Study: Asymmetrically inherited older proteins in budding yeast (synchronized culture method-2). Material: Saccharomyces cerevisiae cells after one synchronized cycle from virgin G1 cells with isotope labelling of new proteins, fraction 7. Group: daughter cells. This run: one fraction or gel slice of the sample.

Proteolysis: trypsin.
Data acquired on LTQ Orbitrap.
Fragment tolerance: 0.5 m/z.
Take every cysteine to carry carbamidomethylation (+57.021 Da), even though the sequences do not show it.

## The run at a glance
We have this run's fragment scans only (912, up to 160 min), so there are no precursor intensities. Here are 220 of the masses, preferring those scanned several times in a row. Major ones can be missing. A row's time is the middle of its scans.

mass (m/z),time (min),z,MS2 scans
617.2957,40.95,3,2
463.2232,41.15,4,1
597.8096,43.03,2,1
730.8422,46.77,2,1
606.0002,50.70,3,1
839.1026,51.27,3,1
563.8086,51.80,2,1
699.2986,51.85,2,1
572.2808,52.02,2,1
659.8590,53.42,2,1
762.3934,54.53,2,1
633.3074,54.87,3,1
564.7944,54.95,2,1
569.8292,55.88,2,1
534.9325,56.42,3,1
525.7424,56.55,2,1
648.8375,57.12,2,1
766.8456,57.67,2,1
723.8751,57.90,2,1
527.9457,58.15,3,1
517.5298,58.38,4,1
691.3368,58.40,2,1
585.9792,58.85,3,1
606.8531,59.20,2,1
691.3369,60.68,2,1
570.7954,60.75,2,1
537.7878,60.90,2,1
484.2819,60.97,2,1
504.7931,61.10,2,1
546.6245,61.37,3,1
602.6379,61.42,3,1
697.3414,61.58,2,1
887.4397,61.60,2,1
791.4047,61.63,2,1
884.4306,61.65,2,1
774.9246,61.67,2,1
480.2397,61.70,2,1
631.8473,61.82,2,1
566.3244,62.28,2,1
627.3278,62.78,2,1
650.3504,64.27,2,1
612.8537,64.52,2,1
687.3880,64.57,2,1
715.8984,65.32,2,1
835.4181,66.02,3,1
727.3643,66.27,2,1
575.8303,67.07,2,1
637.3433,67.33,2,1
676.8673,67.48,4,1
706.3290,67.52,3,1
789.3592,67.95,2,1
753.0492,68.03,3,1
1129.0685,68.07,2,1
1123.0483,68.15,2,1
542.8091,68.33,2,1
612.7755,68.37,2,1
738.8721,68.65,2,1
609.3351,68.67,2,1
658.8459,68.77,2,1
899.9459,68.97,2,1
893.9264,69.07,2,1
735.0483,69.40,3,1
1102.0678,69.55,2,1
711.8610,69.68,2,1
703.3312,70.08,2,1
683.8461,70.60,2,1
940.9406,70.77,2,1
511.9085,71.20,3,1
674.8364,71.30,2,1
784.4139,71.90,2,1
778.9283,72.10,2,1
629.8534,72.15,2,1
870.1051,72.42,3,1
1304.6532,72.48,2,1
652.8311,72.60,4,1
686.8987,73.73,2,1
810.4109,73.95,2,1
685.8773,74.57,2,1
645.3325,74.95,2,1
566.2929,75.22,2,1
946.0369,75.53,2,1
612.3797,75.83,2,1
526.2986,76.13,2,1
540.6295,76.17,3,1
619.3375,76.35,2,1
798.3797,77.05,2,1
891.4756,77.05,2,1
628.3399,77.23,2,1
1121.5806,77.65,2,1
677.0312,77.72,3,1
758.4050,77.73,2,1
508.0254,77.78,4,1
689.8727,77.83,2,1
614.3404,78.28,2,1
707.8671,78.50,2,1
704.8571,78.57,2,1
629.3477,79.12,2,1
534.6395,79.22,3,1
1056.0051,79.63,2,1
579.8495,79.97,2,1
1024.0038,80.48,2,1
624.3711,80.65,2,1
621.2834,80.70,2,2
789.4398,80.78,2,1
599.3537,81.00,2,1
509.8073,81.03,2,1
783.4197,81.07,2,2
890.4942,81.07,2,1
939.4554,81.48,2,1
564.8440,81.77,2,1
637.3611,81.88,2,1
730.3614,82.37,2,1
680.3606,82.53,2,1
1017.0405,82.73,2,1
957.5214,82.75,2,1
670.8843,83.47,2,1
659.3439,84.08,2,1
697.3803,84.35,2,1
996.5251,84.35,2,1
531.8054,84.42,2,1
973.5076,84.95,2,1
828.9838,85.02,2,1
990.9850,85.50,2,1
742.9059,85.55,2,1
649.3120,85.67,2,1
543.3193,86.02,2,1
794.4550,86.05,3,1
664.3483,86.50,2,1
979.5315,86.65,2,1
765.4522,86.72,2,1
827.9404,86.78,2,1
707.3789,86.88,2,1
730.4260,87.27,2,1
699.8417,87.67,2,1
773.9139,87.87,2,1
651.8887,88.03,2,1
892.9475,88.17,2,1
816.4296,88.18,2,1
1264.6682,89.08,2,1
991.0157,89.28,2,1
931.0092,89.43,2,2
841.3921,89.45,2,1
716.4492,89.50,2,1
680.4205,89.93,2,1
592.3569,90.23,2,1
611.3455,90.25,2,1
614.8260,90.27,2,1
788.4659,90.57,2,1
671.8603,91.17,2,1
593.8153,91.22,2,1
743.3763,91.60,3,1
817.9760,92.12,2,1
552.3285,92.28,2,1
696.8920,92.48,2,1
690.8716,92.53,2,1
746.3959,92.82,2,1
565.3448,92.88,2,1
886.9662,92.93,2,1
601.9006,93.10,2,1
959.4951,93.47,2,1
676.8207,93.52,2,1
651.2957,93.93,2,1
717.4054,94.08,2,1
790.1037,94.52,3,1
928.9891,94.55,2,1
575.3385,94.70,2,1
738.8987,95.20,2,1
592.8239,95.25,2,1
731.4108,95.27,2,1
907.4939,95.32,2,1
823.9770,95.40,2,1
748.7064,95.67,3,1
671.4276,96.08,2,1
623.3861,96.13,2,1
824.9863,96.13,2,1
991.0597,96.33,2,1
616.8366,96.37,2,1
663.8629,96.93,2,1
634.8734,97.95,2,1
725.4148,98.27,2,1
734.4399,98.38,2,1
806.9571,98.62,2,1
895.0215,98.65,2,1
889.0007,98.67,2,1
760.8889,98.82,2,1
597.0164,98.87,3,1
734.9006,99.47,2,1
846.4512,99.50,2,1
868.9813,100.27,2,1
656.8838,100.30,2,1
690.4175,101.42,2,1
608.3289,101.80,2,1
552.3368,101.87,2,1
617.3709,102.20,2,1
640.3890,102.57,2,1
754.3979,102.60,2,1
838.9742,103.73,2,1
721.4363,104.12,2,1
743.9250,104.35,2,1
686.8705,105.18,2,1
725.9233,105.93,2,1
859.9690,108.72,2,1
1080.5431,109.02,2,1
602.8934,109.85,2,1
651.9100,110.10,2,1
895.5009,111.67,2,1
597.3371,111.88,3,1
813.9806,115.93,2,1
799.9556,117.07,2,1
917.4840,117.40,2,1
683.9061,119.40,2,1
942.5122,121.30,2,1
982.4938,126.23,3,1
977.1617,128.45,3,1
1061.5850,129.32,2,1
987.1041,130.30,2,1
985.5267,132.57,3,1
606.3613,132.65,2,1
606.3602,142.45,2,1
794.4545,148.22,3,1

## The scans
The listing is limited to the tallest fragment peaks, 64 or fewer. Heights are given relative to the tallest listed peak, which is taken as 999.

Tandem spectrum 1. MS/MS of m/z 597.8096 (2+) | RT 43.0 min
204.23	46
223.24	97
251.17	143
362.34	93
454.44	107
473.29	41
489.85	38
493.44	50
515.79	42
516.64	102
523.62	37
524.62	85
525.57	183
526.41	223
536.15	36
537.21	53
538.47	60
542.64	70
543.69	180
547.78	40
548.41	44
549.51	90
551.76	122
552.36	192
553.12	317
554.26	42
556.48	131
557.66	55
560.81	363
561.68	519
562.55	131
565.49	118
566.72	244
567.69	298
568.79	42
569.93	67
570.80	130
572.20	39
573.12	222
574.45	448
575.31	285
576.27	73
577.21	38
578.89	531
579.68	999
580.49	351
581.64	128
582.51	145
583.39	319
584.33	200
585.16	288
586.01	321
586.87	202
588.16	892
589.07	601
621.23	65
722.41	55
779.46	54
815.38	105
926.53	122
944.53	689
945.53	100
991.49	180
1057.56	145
Peptide matches:
- HIELQTGPDGK	secure, 99%
Source protein: Multifunctional protein URA2 (URA2, P07259)
Ions assigned:
944.53: y9
574.45: y6
991.49: b9
1057.56: y10
251.17: b2
926.53: y9-H2O
815.38: y8
945.53: y9 13C
223.24: a2
362.34: b3-H2O
621.23: b5
722.41: b6
779.46: b7
493.44: b4
204.23: y2
473.29: y5

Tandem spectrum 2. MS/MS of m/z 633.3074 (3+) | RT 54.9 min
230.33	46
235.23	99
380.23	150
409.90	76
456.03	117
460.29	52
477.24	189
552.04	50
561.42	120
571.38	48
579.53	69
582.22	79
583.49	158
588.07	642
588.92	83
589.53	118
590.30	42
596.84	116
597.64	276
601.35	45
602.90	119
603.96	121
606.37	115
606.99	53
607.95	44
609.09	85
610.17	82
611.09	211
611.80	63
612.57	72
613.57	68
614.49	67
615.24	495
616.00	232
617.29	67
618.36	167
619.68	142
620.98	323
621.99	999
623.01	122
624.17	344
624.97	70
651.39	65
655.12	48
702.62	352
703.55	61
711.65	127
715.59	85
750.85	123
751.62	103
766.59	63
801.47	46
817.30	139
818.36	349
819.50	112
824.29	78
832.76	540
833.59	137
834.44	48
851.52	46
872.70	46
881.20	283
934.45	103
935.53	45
Peptide matches:
- HPYAWPVTKPEDTKDN	secure, 99%
Source protein: Glucose-6-phosphate 1-dehydrogenase (ZWF1, P11412)
Ions assigned:
621.99: y11^2+
588.07: y15^3+
832.76: y14^2+
702.62: b12-H2O^2+
818.36: y7
881.20: y15^2+
477.24: y4
380.23: b3-H2O
711.65: b12^2+
750.85: y13^2+
589.53: b10^2+ or b15^3+
819.50: y7 13C
934.45: b8-H2O
235.23: b2 or b4^2+
715.59: y12^2+
460.29: y4-NH3
655.12: b5
851.52: b7
935.53: b8-H2O 13C

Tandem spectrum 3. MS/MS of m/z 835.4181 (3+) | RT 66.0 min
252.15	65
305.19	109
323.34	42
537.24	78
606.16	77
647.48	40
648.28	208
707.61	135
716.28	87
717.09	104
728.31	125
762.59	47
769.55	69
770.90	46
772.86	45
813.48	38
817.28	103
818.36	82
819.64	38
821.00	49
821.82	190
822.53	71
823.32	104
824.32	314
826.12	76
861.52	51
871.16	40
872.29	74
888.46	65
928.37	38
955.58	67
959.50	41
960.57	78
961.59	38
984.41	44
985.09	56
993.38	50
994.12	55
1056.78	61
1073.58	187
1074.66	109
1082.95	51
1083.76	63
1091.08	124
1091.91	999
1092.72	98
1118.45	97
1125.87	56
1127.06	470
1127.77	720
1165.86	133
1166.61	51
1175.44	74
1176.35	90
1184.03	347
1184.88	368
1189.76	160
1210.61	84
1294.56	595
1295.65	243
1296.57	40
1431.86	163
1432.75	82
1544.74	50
Peptide matches:
- HNAPVNEVVIHPNQGELISCDR[Label:13C(6)]	secure, 99%
Source protein: Target of rapamycin complex subunit LST8 (LST8, P41318)
Ions assigned:
1091.91: y19^2+
1294.56: y11
1127.06: y20^2+
1184.03: y21^2+
1295.65: y11 13C
648.28: y11^2+
1073.58: b10
1431.86: y12
707.61: y12-H2O^2+
728.31: y19^3+
305.19: b3-H2O
1074.66: b10 13C
1118.45: y20-H2O^2+ or y20-NH3^2+
716.28: y12^2+
1210.61: b11
1432.75: y12 13C
537.24: b10^2+
960.57: b9
606.16: b11^2+
872.29: y15^2+
822.53: y14^2+
955.58: y8
252.15: b2
861.52: b8
993.38: y17^2+
1544.74: y13
772.86: y13^2+
323.34: b3
961.59: b9 13C
813.48: y14-H2O^2+

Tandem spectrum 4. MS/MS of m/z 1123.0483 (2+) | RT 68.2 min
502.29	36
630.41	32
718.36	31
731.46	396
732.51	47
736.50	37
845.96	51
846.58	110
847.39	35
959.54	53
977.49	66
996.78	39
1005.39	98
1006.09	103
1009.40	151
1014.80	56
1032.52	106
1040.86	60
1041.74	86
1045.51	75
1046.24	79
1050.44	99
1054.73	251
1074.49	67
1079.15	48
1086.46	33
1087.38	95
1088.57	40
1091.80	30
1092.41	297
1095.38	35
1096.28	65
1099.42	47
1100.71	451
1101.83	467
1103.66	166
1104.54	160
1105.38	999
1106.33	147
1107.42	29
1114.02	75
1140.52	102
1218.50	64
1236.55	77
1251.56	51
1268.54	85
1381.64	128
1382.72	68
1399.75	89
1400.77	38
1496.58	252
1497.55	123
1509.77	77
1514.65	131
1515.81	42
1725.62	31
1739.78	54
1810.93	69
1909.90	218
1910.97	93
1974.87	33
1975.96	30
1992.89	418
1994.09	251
Peptide matches:
- HPTVATEQLQMYDTQGNLAK	secure, 99%
Source protein: 5'-3' exoribonuclease 2 (RAT1, Q02792)
Ions assigned:
1105.38: b10
1992.89: y18-H2O
731.46: y7
1496.58: b13-H2O
1054.73: y19^2+
1994.09: y18-H2O 13C
1909.90: y17
1009.40: y9
1106.33: b10 13C
1514.65: b13
1381.64: y12
1497.55: b13-H2O 13C
846.58: y8 or b8-H2O
1006.09: y18^2+
1140.52: y10
1050.44: b19^2+
1087.38: b10-H2O
1910.97: y17 13C
1399.75: b12
1268.54: y11
1236.55: b11
1509.77: y13
1045.51: y19-H2O^2+
1114.02: precursor-H2O^2+
1810.93: y16
977.49: b9
1218.50: b11-H2O
1739.78: y15
959.54: b9-H2O
1251.56: y11-NH3
732.51: y7 13C
1515.81: b13 13C
1400.77: b12 13C
736.50: b7
502.29: y5
630.41: y6
1725.62: b15-H2O
718.36: b7-H2O

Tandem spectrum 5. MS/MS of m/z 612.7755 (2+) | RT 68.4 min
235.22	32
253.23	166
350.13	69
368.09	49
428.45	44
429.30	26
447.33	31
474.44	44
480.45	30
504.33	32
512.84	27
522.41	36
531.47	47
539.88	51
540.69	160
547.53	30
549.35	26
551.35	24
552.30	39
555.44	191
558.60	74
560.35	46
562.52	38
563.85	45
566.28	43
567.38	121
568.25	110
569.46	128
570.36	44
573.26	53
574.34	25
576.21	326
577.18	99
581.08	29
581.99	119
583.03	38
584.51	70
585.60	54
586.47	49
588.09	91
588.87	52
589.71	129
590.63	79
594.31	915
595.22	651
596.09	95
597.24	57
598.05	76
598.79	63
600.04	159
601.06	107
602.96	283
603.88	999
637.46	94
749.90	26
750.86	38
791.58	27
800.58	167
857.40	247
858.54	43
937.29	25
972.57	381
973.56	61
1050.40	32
Peptide matches:
- DHDGYYWIR	secure, 99%
Source protein: Acetyl-coenzyme A synthetase 2 (ACS2, P52910)
Ions assigned:
603.88: precursor-H2O^2+
972.57: y7
857.40: y6
555.44: y8^2+
800.58: y5
253.23: b2
637.46: y4
588.09: b5
350.13: b3-H2O
973.56: y7 13C
368.09: b3
560.35: a5
474.44: y3
858.54: y6 13C
235.22: b2-H2O
1050.40: b8

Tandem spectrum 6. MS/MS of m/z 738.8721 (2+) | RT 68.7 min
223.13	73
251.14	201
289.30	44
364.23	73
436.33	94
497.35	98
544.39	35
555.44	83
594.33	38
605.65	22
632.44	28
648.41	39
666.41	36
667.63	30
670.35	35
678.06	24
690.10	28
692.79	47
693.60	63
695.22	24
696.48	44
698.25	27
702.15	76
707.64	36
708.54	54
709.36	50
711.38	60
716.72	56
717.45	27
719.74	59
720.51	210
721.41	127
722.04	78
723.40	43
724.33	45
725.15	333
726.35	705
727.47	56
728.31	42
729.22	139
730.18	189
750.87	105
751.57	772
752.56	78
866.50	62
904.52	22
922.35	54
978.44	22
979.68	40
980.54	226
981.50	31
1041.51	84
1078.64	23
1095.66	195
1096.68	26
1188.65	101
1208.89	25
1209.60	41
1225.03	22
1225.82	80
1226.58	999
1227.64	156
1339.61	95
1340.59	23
Peptide matches:
- HIMDNDPVLFNR[Label:13C(6)]	secure, 99%
Source protein: DNA-directed RNA polymerase II subunit RPB1 (RPO21, P04050)
Ions assigned:
1226.58: y10
751.57: y6
726.35: b6
980.54: y8
251.14: b2
1095.66: y9
730.18: precursor-H2O^2+
1227.64: y10 13C
497.35: b4
1339.61: y11
555.44: y4
752.56: y6 13C
223.13: a2
364.23: b3-H2O
866.50: y7
727.47: b6 13C
922.35: b8
1209.60: y10-NH3
594.33: b5-NH3
670.35: y11^2+
981.50: y8 13C
1096.68: y9 13C
1078.64: y9-NH3
1340.59: y11 13C
904.52: b8-H2O

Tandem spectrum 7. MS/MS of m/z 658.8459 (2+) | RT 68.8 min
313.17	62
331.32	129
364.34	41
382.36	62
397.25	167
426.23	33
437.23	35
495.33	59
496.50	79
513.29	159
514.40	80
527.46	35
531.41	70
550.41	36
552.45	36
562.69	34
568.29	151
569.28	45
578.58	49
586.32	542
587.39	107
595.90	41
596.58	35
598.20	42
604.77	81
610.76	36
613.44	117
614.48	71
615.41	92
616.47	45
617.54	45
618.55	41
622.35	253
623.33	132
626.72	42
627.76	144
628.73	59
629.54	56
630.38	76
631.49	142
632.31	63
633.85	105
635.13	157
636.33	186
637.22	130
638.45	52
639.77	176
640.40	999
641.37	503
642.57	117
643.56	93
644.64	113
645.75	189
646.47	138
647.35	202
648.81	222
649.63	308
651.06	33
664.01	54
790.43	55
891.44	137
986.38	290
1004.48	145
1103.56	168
Peptide matches:
- NVVITESGWPSK	probable, 90%
Source protein: Probable family 17 glucosidase SCW4 (SCW4, P53334)
Ions assigned:
649.63: precursor-H2O^2+
1103.56: y10
1004.48: y9
891.44: y8
331.32: y3 or y6^2+
790.43: y7
552.45: y10^2+
426.23: b4

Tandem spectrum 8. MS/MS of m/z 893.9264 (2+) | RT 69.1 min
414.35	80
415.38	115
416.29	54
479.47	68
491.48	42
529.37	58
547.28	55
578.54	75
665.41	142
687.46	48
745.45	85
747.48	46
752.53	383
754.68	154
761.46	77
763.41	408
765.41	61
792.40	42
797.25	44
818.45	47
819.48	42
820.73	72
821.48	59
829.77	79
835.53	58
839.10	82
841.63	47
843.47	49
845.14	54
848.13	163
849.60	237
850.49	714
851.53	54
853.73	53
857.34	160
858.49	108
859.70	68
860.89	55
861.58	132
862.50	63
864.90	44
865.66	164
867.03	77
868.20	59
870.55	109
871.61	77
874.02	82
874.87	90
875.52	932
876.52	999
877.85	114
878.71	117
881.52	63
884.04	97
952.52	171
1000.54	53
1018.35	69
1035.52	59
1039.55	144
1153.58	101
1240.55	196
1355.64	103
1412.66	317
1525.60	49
Peptide matches:
- FNIGDSNSSLSSSGSSLK	secure, 99%
Source protein: Putative oxidoreductase TDA3 (TDA3, P38758)
Ions assigned:
763.41: y16^2+
752.53: y8
1412.66: y15
1240.55: y13
952.52: y10
865.66: y9
1039.55: y11
665.41: y7
1355.64: y14
1153.58: y12
414.35: b4-H2O
1035.52: b10
529.37: b5-H2O
547.28: b5
818.45: b8-NH3

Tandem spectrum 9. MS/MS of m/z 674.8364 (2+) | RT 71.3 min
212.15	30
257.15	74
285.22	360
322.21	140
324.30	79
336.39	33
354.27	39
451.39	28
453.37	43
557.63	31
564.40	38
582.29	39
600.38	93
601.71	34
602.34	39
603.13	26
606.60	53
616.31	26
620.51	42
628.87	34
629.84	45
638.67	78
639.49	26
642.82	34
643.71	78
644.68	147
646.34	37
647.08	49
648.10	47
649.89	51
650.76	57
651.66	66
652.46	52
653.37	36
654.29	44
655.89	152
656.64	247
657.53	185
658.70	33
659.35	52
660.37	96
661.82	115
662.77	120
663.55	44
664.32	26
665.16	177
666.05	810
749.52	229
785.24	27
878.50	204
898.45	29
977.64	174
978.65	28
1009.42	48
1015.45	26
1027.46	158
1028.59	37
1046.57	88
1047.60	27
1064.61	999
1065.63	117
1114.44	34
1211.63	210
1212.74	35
Peptide matches:
- HFSVEGQLEFR	secure, 99%
Source protein: ATP-dependent molecular chaperone HSC82 (HSC82, P15108) (or a close relative)
Ions assigned:
1064.61: y9
666.05: precursor-H2O^2+
285.22: b2
749.52: y6
1211.63: y10
878.50: y7
977.64: y8
1027.46: b9
322.21: y2
1065.63: y9 13C
600.38: b5
1046.57: y9-H2O
257.15: a2
453.37: b4-H2O
354.27: b3-H2O
582.29: b5-H2O
564.40: y4
1028.59: b9 13C
1212.74: y10 13C
898.45: b8
978.65: y8 13C
451.39: y3

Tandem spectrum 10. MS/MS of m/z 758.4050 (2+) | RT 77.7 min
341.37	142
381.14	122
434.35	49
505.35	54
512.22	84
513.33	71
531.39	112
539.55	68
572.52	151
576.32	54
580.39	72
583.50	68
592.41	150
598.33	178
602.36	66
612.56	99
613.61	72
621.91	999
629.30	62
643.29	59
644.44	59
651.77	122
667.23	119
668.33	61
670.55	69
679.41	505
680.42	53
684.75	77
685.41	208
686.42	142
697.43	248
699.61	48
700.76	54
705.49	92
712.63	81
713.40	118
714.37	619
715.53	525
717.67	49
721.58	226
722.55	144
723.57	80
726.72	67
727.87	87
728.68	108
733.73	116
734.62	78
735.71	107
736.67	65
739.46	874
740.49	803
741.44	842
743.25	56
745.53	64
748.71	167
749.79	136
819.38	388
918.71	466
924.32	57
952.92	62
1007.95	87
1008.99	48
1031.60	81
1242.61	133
Peptide matches:
- SADPNLVNLSASSLK	secure, 99%
Source protein: Protein BCH1 (BCH1, Q05029)
Ions assigned:
621.91: y12^2+
679.41: y13^2+ or b7-H2O
918.71: y9
819.38: y8
697.43: b7
598.33: b6
592.41: y6
1242.61: y12
705.49: y7
1031.60: y10
580.39: b6-H2O
505.35: y5
434.35: y4

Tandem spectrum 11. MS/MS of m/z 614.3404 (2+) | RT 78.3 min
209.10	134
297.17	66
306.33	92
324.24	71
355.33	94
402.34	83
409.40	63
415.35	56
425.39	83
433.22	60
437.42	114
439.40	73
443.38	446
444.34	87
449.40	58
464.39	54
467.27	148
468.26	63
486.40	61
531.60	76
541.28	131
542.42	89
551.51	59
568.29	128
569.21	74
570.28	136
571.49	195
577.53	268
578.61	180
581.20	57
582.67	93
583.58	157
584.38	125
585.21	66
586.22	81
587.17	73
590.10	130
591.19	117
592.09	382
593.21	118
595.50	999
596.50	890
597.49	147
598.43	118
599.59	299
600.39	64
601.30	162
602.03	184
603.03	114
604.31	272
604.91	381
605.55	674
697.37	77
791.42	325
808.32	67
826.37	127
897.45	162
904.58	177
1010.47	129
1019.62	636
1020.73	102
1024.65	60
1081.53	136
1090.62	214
Peptide matches:
- HADIFIEALAK	secure, 99%
Source protein: 4-aminobutyrate aminotransferase (UGA1, P17649)
Ions assigned:
605.55: precursor-H2O^2+
1019.62: y9
791.42: y7
1090.62: y10
904.58: y8
897.45: b8
1081.53: b10
209.10: b2
541.28: b10^2+
1010.47: b9
826.37: b7
1020.73: y9 13C
402.34: y4
697.37: b6
324.24: b3
808.32: b7-H2O
449.40: b8^2+

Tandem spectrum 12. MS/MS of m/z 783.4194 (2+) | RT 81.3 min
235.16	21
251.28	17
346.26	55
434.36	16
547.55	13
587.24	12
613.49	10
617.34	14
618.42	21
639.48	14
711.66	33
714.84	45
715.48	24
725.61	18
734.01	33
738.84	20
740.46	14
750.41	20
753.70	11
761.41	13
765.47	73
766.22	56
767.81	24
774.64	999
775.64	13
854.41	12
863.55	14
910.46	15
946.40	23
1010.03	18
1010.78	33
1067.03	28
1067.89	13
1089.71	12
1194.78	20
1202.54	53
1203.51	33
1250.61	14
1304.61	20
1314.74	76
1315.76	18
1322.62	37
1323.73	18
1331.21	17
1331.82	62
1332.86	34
Peptide matches:
- HPELFESLGIAQPK	secure, 99%
Source protein: 26S proteasome regulatory subunit 8 homolog (RPT6, Q01939)
Ions assigned:
774.64: precursor-H2O^2+
1314.74: y12-NH3
1331.82: y12
346.26: b3-H2O
1202.54: y11
714.84: y13^2+
1322.62: b12
1332.86: y12 13C
1203.51: y11 13C
1010.78: b9
235.16: b2
1304.61: b12-H2O
1194.78: b11
1315.76: y12-NH3 13C
1323.73: b12 13C

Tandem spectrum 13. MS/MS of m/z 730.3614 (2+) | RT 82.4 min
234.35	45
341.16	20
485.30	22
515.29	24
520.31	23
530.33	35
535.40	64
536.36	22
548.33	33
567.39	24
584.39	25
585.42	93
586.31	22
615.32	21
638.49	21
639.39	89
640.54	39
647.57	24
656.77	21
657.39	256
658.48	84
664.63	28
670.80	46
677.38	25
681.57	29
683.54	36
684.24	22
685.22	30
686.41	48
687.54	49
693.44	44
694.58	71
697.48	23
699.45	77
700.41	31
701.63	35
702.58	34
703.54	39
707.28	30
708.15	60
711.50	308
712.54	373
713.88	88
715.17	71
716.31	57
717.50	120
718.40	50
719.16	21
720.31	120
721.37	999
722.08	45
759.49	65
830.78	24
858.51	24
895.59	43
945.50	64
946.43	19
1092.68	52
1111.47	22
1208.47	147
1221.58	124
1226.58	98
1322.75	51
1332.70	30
Peptide matches:
- HTEFSVGSLFDSK[Label:13C(6)]	secure, 99%
Source protein: Outer spore wall protein 7 (OSW7, P43611)
Ions assigned:
721.37: precursor-H2O^2+
1221.58: y11
759.49: y7
945.50: y9
1092.68: y10
1322.75: y12
584.39: b5-H2O
515.29: b4
858.51: y8
485.30: y4-NH3
615.32: y5
946.43: y9 13C

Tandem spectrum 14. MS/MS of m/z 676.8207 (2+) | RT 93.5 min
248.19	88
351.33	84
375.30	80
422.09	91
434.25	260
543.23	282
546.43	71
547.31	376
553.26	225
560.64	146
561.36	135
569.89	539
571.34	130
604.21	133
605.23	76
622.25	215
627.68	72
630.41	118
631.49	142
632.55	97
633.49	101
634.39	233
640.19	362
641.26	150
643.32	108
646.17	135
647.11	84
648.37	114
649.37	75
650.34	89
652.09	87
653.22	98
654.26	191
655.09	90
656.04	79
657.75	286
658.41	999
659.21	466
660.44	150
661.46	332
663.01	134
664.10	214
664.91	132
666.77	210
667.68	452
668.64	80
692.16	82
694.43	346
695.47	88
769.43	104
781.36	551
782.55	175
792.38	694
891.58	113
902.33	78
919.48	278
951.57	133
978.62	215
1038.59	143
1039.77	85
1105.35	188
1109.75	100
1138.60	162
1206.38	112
Peptide matches:
- DVCSVMNIWTK	secure, 99%
Source protein: Alanine/arginine aminopeptidase (AAP1, P37898)
Ions assigned:
792.38: y6
569.89: y9^2+
667.68: precursor-H2O^2+
547.31: y4
661.46: y5
543.23: b5-H2O
919.48: b8
434.25: y3
978.62: y8
1105.35: b9
1138.60: y9
561.36: b5
891.58: y7
1206.38: b10
248.19: y2
692.16: b6
375.30: b3
902.33: b8-NH3

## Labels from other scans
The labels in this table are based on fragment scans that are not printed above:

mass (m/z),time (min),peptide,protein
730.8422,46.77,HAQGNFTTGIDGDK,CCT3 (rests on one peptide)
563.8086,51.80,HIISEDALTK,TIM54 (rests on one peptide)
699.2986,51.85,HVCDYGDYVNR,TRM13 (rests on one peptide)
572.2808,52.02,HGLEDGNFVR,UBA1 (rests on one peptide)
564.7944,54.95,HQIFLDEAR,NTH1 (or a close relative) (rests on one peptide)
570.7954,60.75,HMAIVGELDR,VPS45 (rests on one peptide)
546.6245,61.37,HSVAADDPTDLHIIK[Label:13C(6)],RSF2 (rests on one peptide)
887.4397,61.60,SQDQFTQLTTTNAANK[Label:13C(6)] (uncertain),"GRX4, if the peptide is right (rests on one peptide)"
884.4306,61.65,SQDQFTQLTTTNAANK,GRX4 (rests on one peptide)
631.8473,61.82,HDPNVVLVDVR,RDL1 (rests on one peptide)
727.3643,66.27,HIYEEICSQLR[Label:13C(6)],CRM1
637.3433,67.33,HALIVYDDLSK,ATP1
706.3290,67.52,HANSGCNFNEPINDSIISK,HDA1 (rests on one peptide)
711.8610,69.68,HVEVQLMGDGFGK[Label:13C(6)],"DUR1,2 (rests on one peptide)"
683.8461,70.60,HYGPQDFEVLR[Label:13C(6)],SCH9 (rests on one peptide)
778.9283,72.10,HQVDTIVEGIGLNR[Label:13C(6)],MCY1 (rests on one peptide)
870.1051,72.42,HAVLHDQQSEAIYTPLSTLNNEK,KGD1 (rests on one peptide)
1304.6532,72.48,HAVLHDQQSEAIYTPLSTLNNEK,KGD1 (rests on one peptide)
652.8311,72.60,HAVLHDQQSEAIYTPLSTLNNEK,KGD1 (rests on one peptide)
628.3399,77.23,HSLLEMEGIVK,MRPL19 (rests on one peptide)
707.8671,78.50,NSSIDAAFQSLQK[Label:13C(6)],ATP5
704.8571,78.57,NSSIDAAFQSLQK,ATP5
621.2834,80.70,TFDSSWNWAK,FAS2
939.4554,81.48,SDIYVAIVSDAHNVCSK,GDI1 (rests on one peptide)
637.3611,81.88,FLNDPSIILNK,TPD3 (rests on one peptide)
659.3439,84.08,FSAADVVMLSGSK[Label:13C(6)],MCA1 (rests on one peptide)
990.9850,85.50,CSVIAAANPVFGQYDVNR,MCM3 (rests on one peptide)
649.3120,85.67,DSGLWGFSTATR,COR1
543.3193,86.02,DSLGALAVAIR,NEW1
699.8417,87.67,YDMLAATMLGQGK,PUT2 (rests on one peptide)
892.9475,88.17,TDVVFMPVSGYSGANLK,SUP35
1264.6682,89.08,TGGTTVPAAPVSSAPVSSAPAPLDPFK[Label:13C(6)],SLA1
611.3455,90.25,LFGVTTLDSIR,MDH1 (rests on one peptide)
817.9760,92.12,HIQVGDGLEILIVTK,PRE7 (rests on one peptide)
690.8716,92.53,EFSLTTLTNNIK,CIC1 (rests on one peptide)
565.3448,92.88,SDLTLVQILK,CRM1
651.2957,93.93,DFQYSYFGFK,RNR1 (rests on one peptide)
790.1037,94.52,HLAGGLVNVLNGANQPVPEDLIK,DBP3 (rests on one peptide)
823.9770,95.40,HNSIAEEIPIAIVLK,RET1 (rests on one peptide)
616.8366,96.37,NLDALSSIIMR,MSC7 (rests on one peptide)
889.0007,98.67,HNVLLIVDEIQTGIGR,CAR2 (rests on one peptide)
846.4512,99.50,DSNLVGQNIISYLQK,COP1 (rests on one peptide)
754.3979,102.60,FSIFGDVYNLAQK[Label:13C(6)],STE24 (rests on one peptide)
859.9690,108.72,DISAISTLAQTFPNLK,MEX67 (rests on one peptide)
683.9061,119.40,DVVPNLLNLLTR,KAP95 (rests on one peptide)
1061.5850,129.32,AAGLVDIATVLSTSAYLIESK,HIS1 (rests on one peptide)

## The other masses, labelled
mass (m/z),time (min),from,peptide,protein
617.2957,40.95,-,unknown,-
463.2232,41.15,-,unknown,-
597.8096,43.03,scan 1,HIELQTGPDGK,URA2
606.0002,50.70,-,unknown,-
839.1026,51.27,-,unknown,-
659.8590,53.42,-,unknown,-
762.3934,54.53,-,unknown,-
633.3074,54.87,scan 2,HPYAWPVTKPEDTKDN,ZWF1
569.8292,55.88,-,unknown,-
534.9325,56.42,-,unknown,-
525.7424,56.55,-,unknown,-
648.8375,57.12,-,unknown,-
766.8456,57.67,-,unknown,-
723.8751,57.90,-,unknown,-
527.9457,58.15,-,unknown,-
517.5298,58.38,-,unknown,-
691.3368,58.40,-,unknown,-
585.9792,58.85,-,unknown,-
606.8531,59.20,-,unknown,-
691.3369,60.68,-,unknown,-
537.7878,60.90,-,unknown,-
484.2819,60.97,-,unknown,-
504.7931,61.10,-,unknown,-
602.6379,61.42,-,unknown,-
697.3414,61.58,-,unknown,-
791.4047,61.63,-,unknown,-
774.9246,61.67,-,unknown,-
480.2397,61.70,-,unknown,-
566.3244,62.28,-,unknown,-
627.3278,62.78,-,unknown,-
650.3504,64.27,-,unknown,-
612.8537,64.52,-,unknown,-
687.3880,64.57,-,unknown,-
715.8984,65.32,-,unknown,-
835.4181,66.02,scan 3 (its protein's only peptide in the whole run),HNAPVNEVVIHPNQGELISCDR[Label:13C(6)],LST8 (rests on one peptide)
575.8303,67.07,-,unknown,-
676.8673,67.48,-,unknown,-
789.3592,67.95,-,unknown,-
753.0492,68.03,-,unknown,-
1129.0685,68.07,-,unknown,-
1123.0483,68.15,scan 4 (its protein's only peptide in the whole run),HPTVATEQLQMYDTQGNLAK,RAT1 (rests on one peptide)
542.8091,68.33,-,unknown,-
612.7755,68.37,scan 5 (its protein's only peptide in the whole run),DHDGYYWIR,ACS2 (rests on one peptide)
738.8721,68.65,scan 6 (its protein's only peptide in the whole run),HIMDNDPVLFNR[Label:13C(6)],RPO21 (rests on one peptide)
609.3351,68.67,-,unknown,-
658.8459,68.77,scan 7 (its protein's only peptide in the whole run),NVVITESGWPSK,SCW4 (rests on one peptide)
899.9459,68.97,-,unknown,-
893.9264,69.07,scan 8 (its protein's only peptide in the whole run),FNIGDSNSSLSSSGSSLK,TDA3 (rests on one peptide)
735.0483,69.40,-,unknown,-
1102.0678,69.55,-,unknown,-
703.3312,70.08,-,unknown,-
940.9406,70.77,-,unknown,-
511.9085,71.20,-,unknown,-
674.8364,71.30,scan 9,HFSVEGQLEFR,HSC82 (or a close relative)
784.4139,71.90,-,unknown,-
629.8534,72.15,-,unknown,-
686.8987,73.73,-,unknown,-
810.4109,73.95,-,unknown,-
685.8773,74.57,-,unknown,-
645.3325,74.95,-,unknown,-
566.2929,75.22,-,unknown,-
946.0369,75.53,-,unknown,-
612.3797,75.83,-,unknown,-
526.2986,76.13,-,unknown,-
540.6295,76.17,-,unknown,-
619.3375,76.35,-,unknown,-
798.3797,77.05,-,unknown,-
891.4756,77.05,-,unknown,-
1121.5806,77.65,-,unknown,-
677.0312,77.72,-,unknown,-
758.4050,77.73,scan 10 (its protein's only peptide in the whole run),SADPNLVNLSASSLK,BCH1 (rests on one peptide)
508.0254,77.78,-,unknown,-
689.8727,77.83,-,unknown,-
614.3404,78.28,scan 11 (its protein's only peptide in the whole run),HADIFIEALAK,UGA1 (rests on one peptide)
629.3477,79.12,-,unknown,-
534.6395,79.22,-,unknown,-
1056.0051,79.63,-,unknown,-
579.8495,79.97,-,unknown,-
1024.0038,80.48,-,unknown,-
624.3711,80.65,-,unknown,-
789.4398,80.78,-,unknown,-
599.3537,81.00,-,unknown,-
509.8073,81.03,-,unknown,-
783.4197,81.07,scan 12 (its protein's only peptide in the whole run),HPELFESLGIAQPK,RPT6 (rests on one peptide)
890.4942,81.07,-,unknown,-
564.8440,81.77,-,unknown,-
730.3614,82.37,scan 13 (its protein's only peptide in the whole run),HTEFSVGSLFDSK[Label:13C(6)],OSW7 (rests on one peptide)
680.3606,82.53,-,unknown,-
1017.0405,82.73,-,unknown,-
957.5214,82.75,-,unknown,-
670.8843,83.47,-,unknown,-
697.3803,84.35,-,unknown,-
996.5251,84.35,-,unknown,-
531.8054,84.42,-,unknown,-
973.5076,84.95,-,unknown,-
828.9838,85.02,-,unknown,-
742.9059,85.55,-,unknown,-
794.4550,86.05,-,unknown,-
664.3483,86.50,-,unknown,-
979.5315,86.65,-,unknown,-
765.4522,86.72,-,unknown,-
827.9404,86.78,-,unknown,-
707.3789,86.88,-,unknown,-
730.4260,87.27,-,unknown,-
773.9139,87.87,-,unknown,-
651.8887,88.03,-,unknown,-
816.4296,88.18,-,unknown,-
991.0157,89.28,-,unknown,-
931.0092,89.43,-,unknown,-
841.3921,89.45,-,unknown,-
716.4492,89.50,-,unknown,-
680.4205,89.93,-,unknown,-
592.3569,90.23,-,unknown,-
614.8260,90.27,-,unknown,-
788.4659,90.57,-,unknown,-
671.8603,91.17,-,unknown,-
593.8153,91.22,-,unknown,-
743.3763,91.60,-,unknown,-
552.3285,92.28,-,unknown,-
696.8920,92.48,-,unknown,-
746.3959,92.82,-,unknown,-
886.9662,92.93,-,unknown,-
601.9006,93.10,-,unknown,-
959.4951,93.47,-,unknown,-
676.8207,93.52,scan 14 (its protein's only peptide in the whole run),DVCSVMNIWTK,AAP1 (rests on one peptide)
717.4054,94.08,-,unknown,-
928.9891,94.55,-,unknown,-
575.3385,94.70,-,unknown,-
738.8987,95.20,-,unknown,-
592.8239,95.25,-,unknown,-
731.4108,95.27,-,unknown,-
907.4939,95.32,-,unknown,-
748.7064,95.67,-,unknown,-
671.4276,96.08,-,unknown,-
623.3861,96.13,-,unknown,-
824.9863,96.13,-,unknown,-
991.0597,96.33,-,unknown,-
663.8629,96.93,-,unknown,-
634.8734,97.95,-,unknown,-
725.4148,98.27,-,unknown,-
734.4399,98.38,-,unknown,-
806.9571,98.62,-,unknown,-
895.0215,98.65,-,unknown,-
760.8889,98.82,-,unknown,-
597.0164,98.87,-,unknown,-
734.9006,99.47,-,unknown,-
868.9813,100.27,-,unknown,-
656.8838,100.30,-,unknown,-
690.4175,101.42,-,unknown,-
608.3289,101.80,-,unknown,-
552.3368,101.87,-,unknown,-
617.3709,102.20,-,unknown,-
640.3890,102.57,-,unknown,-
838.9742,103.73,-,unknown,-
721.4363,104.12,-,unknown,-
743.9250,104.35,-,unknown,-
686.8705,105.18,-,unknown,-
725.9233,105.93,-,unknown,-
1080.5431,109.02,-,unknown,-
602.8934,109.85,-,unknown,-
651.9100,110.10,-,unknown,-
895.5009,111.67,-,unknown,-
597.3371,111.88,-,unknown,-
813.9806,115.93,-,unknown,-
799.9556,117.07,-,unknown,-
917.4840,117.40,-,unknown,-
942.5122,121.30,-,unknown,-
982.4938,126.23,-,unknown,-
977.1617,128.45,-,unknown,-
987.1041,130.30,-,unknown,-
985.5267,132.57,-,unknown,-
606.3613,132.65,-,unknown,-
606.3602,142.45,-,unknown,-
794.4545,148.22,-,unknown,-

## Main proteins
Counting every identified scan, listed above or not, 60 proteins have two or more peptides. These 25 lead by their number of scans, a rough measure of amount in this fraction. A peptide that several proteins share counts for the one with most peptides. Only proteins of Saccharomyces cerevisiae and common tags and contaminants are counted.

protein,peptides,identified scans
"Phosphoglycerate kinase (PGK1, P00560)",3,16
"Glyceraldehyde-3-phosphate dehydrogenase 2 (TDH2, P00358) (or a close relative)",2,7
"Glucose-6-phosphate 1-dehydrogenase (ZWF1, P11412)",4,6
"Pyruvate decarboxylase isozyme 1 (PDC1, P06169)",4,6
"Ketol-acid reductoisomerase, mitochondrial (ILV5, P06168)",4,4
"Multifunctional protein URA2 (URA2, P07259)",4,4
"Fatty acid synthase subunit alpha (FAS2, P19097)",3,4
"ATP-dependent molecular chaperone HSC82 (HSC82, P15108) (or a close relative)",3,4
"Bifunctional purine biosynthesis protein ADE17 (ADE17, P38009)",3,4
"Tryptophan synthase (TRP5, P00931)",3,4
"Non-selective voltage-gated ion channel 1 (POR1, P04840)",3,4
"Glutamate synthase [NADH] (GLT1, Q12680)",2,4
"Ribosome-associated molecular chaperone SSB2 (SSB2, P40150) (or a close relative)",3,3
"Nucleoporin NUP60 (NUP60, P39705)",3,3
"Elongation factor 2 (EFT1, P32324)",3,3
"Heat shock protein 104 (HSP104, P31539)",3,3
"Pyruvate kinase 1 (CDC19, P00549)",3,3
"ATP-dependent 6-phosphofructokinase subunit alpha (PFK1, P16861)",3,3
"Adenosylhomocysteinase (SAH1, P39954)",3,3
"Dihydroxy-acid dehydratase, mitochondrial (ILV3, P39522)",3,3
"Actin cytoskeleton-regulatory complex protein SLA1 (SLA1, P32790)",3,3
"ATP synthase subunit beta, mitochondrial (ATP2, P00830)",3,3
"Eukaryotic peptide chain release factor GTP-binding subunit (SUP35, P05453)",2,3
"3-isopropylmalate dehydratase (LEU1, P07264)",2,3
"ATP synthase subunit 5, mitochondrial (ATP5, P09457)",2,3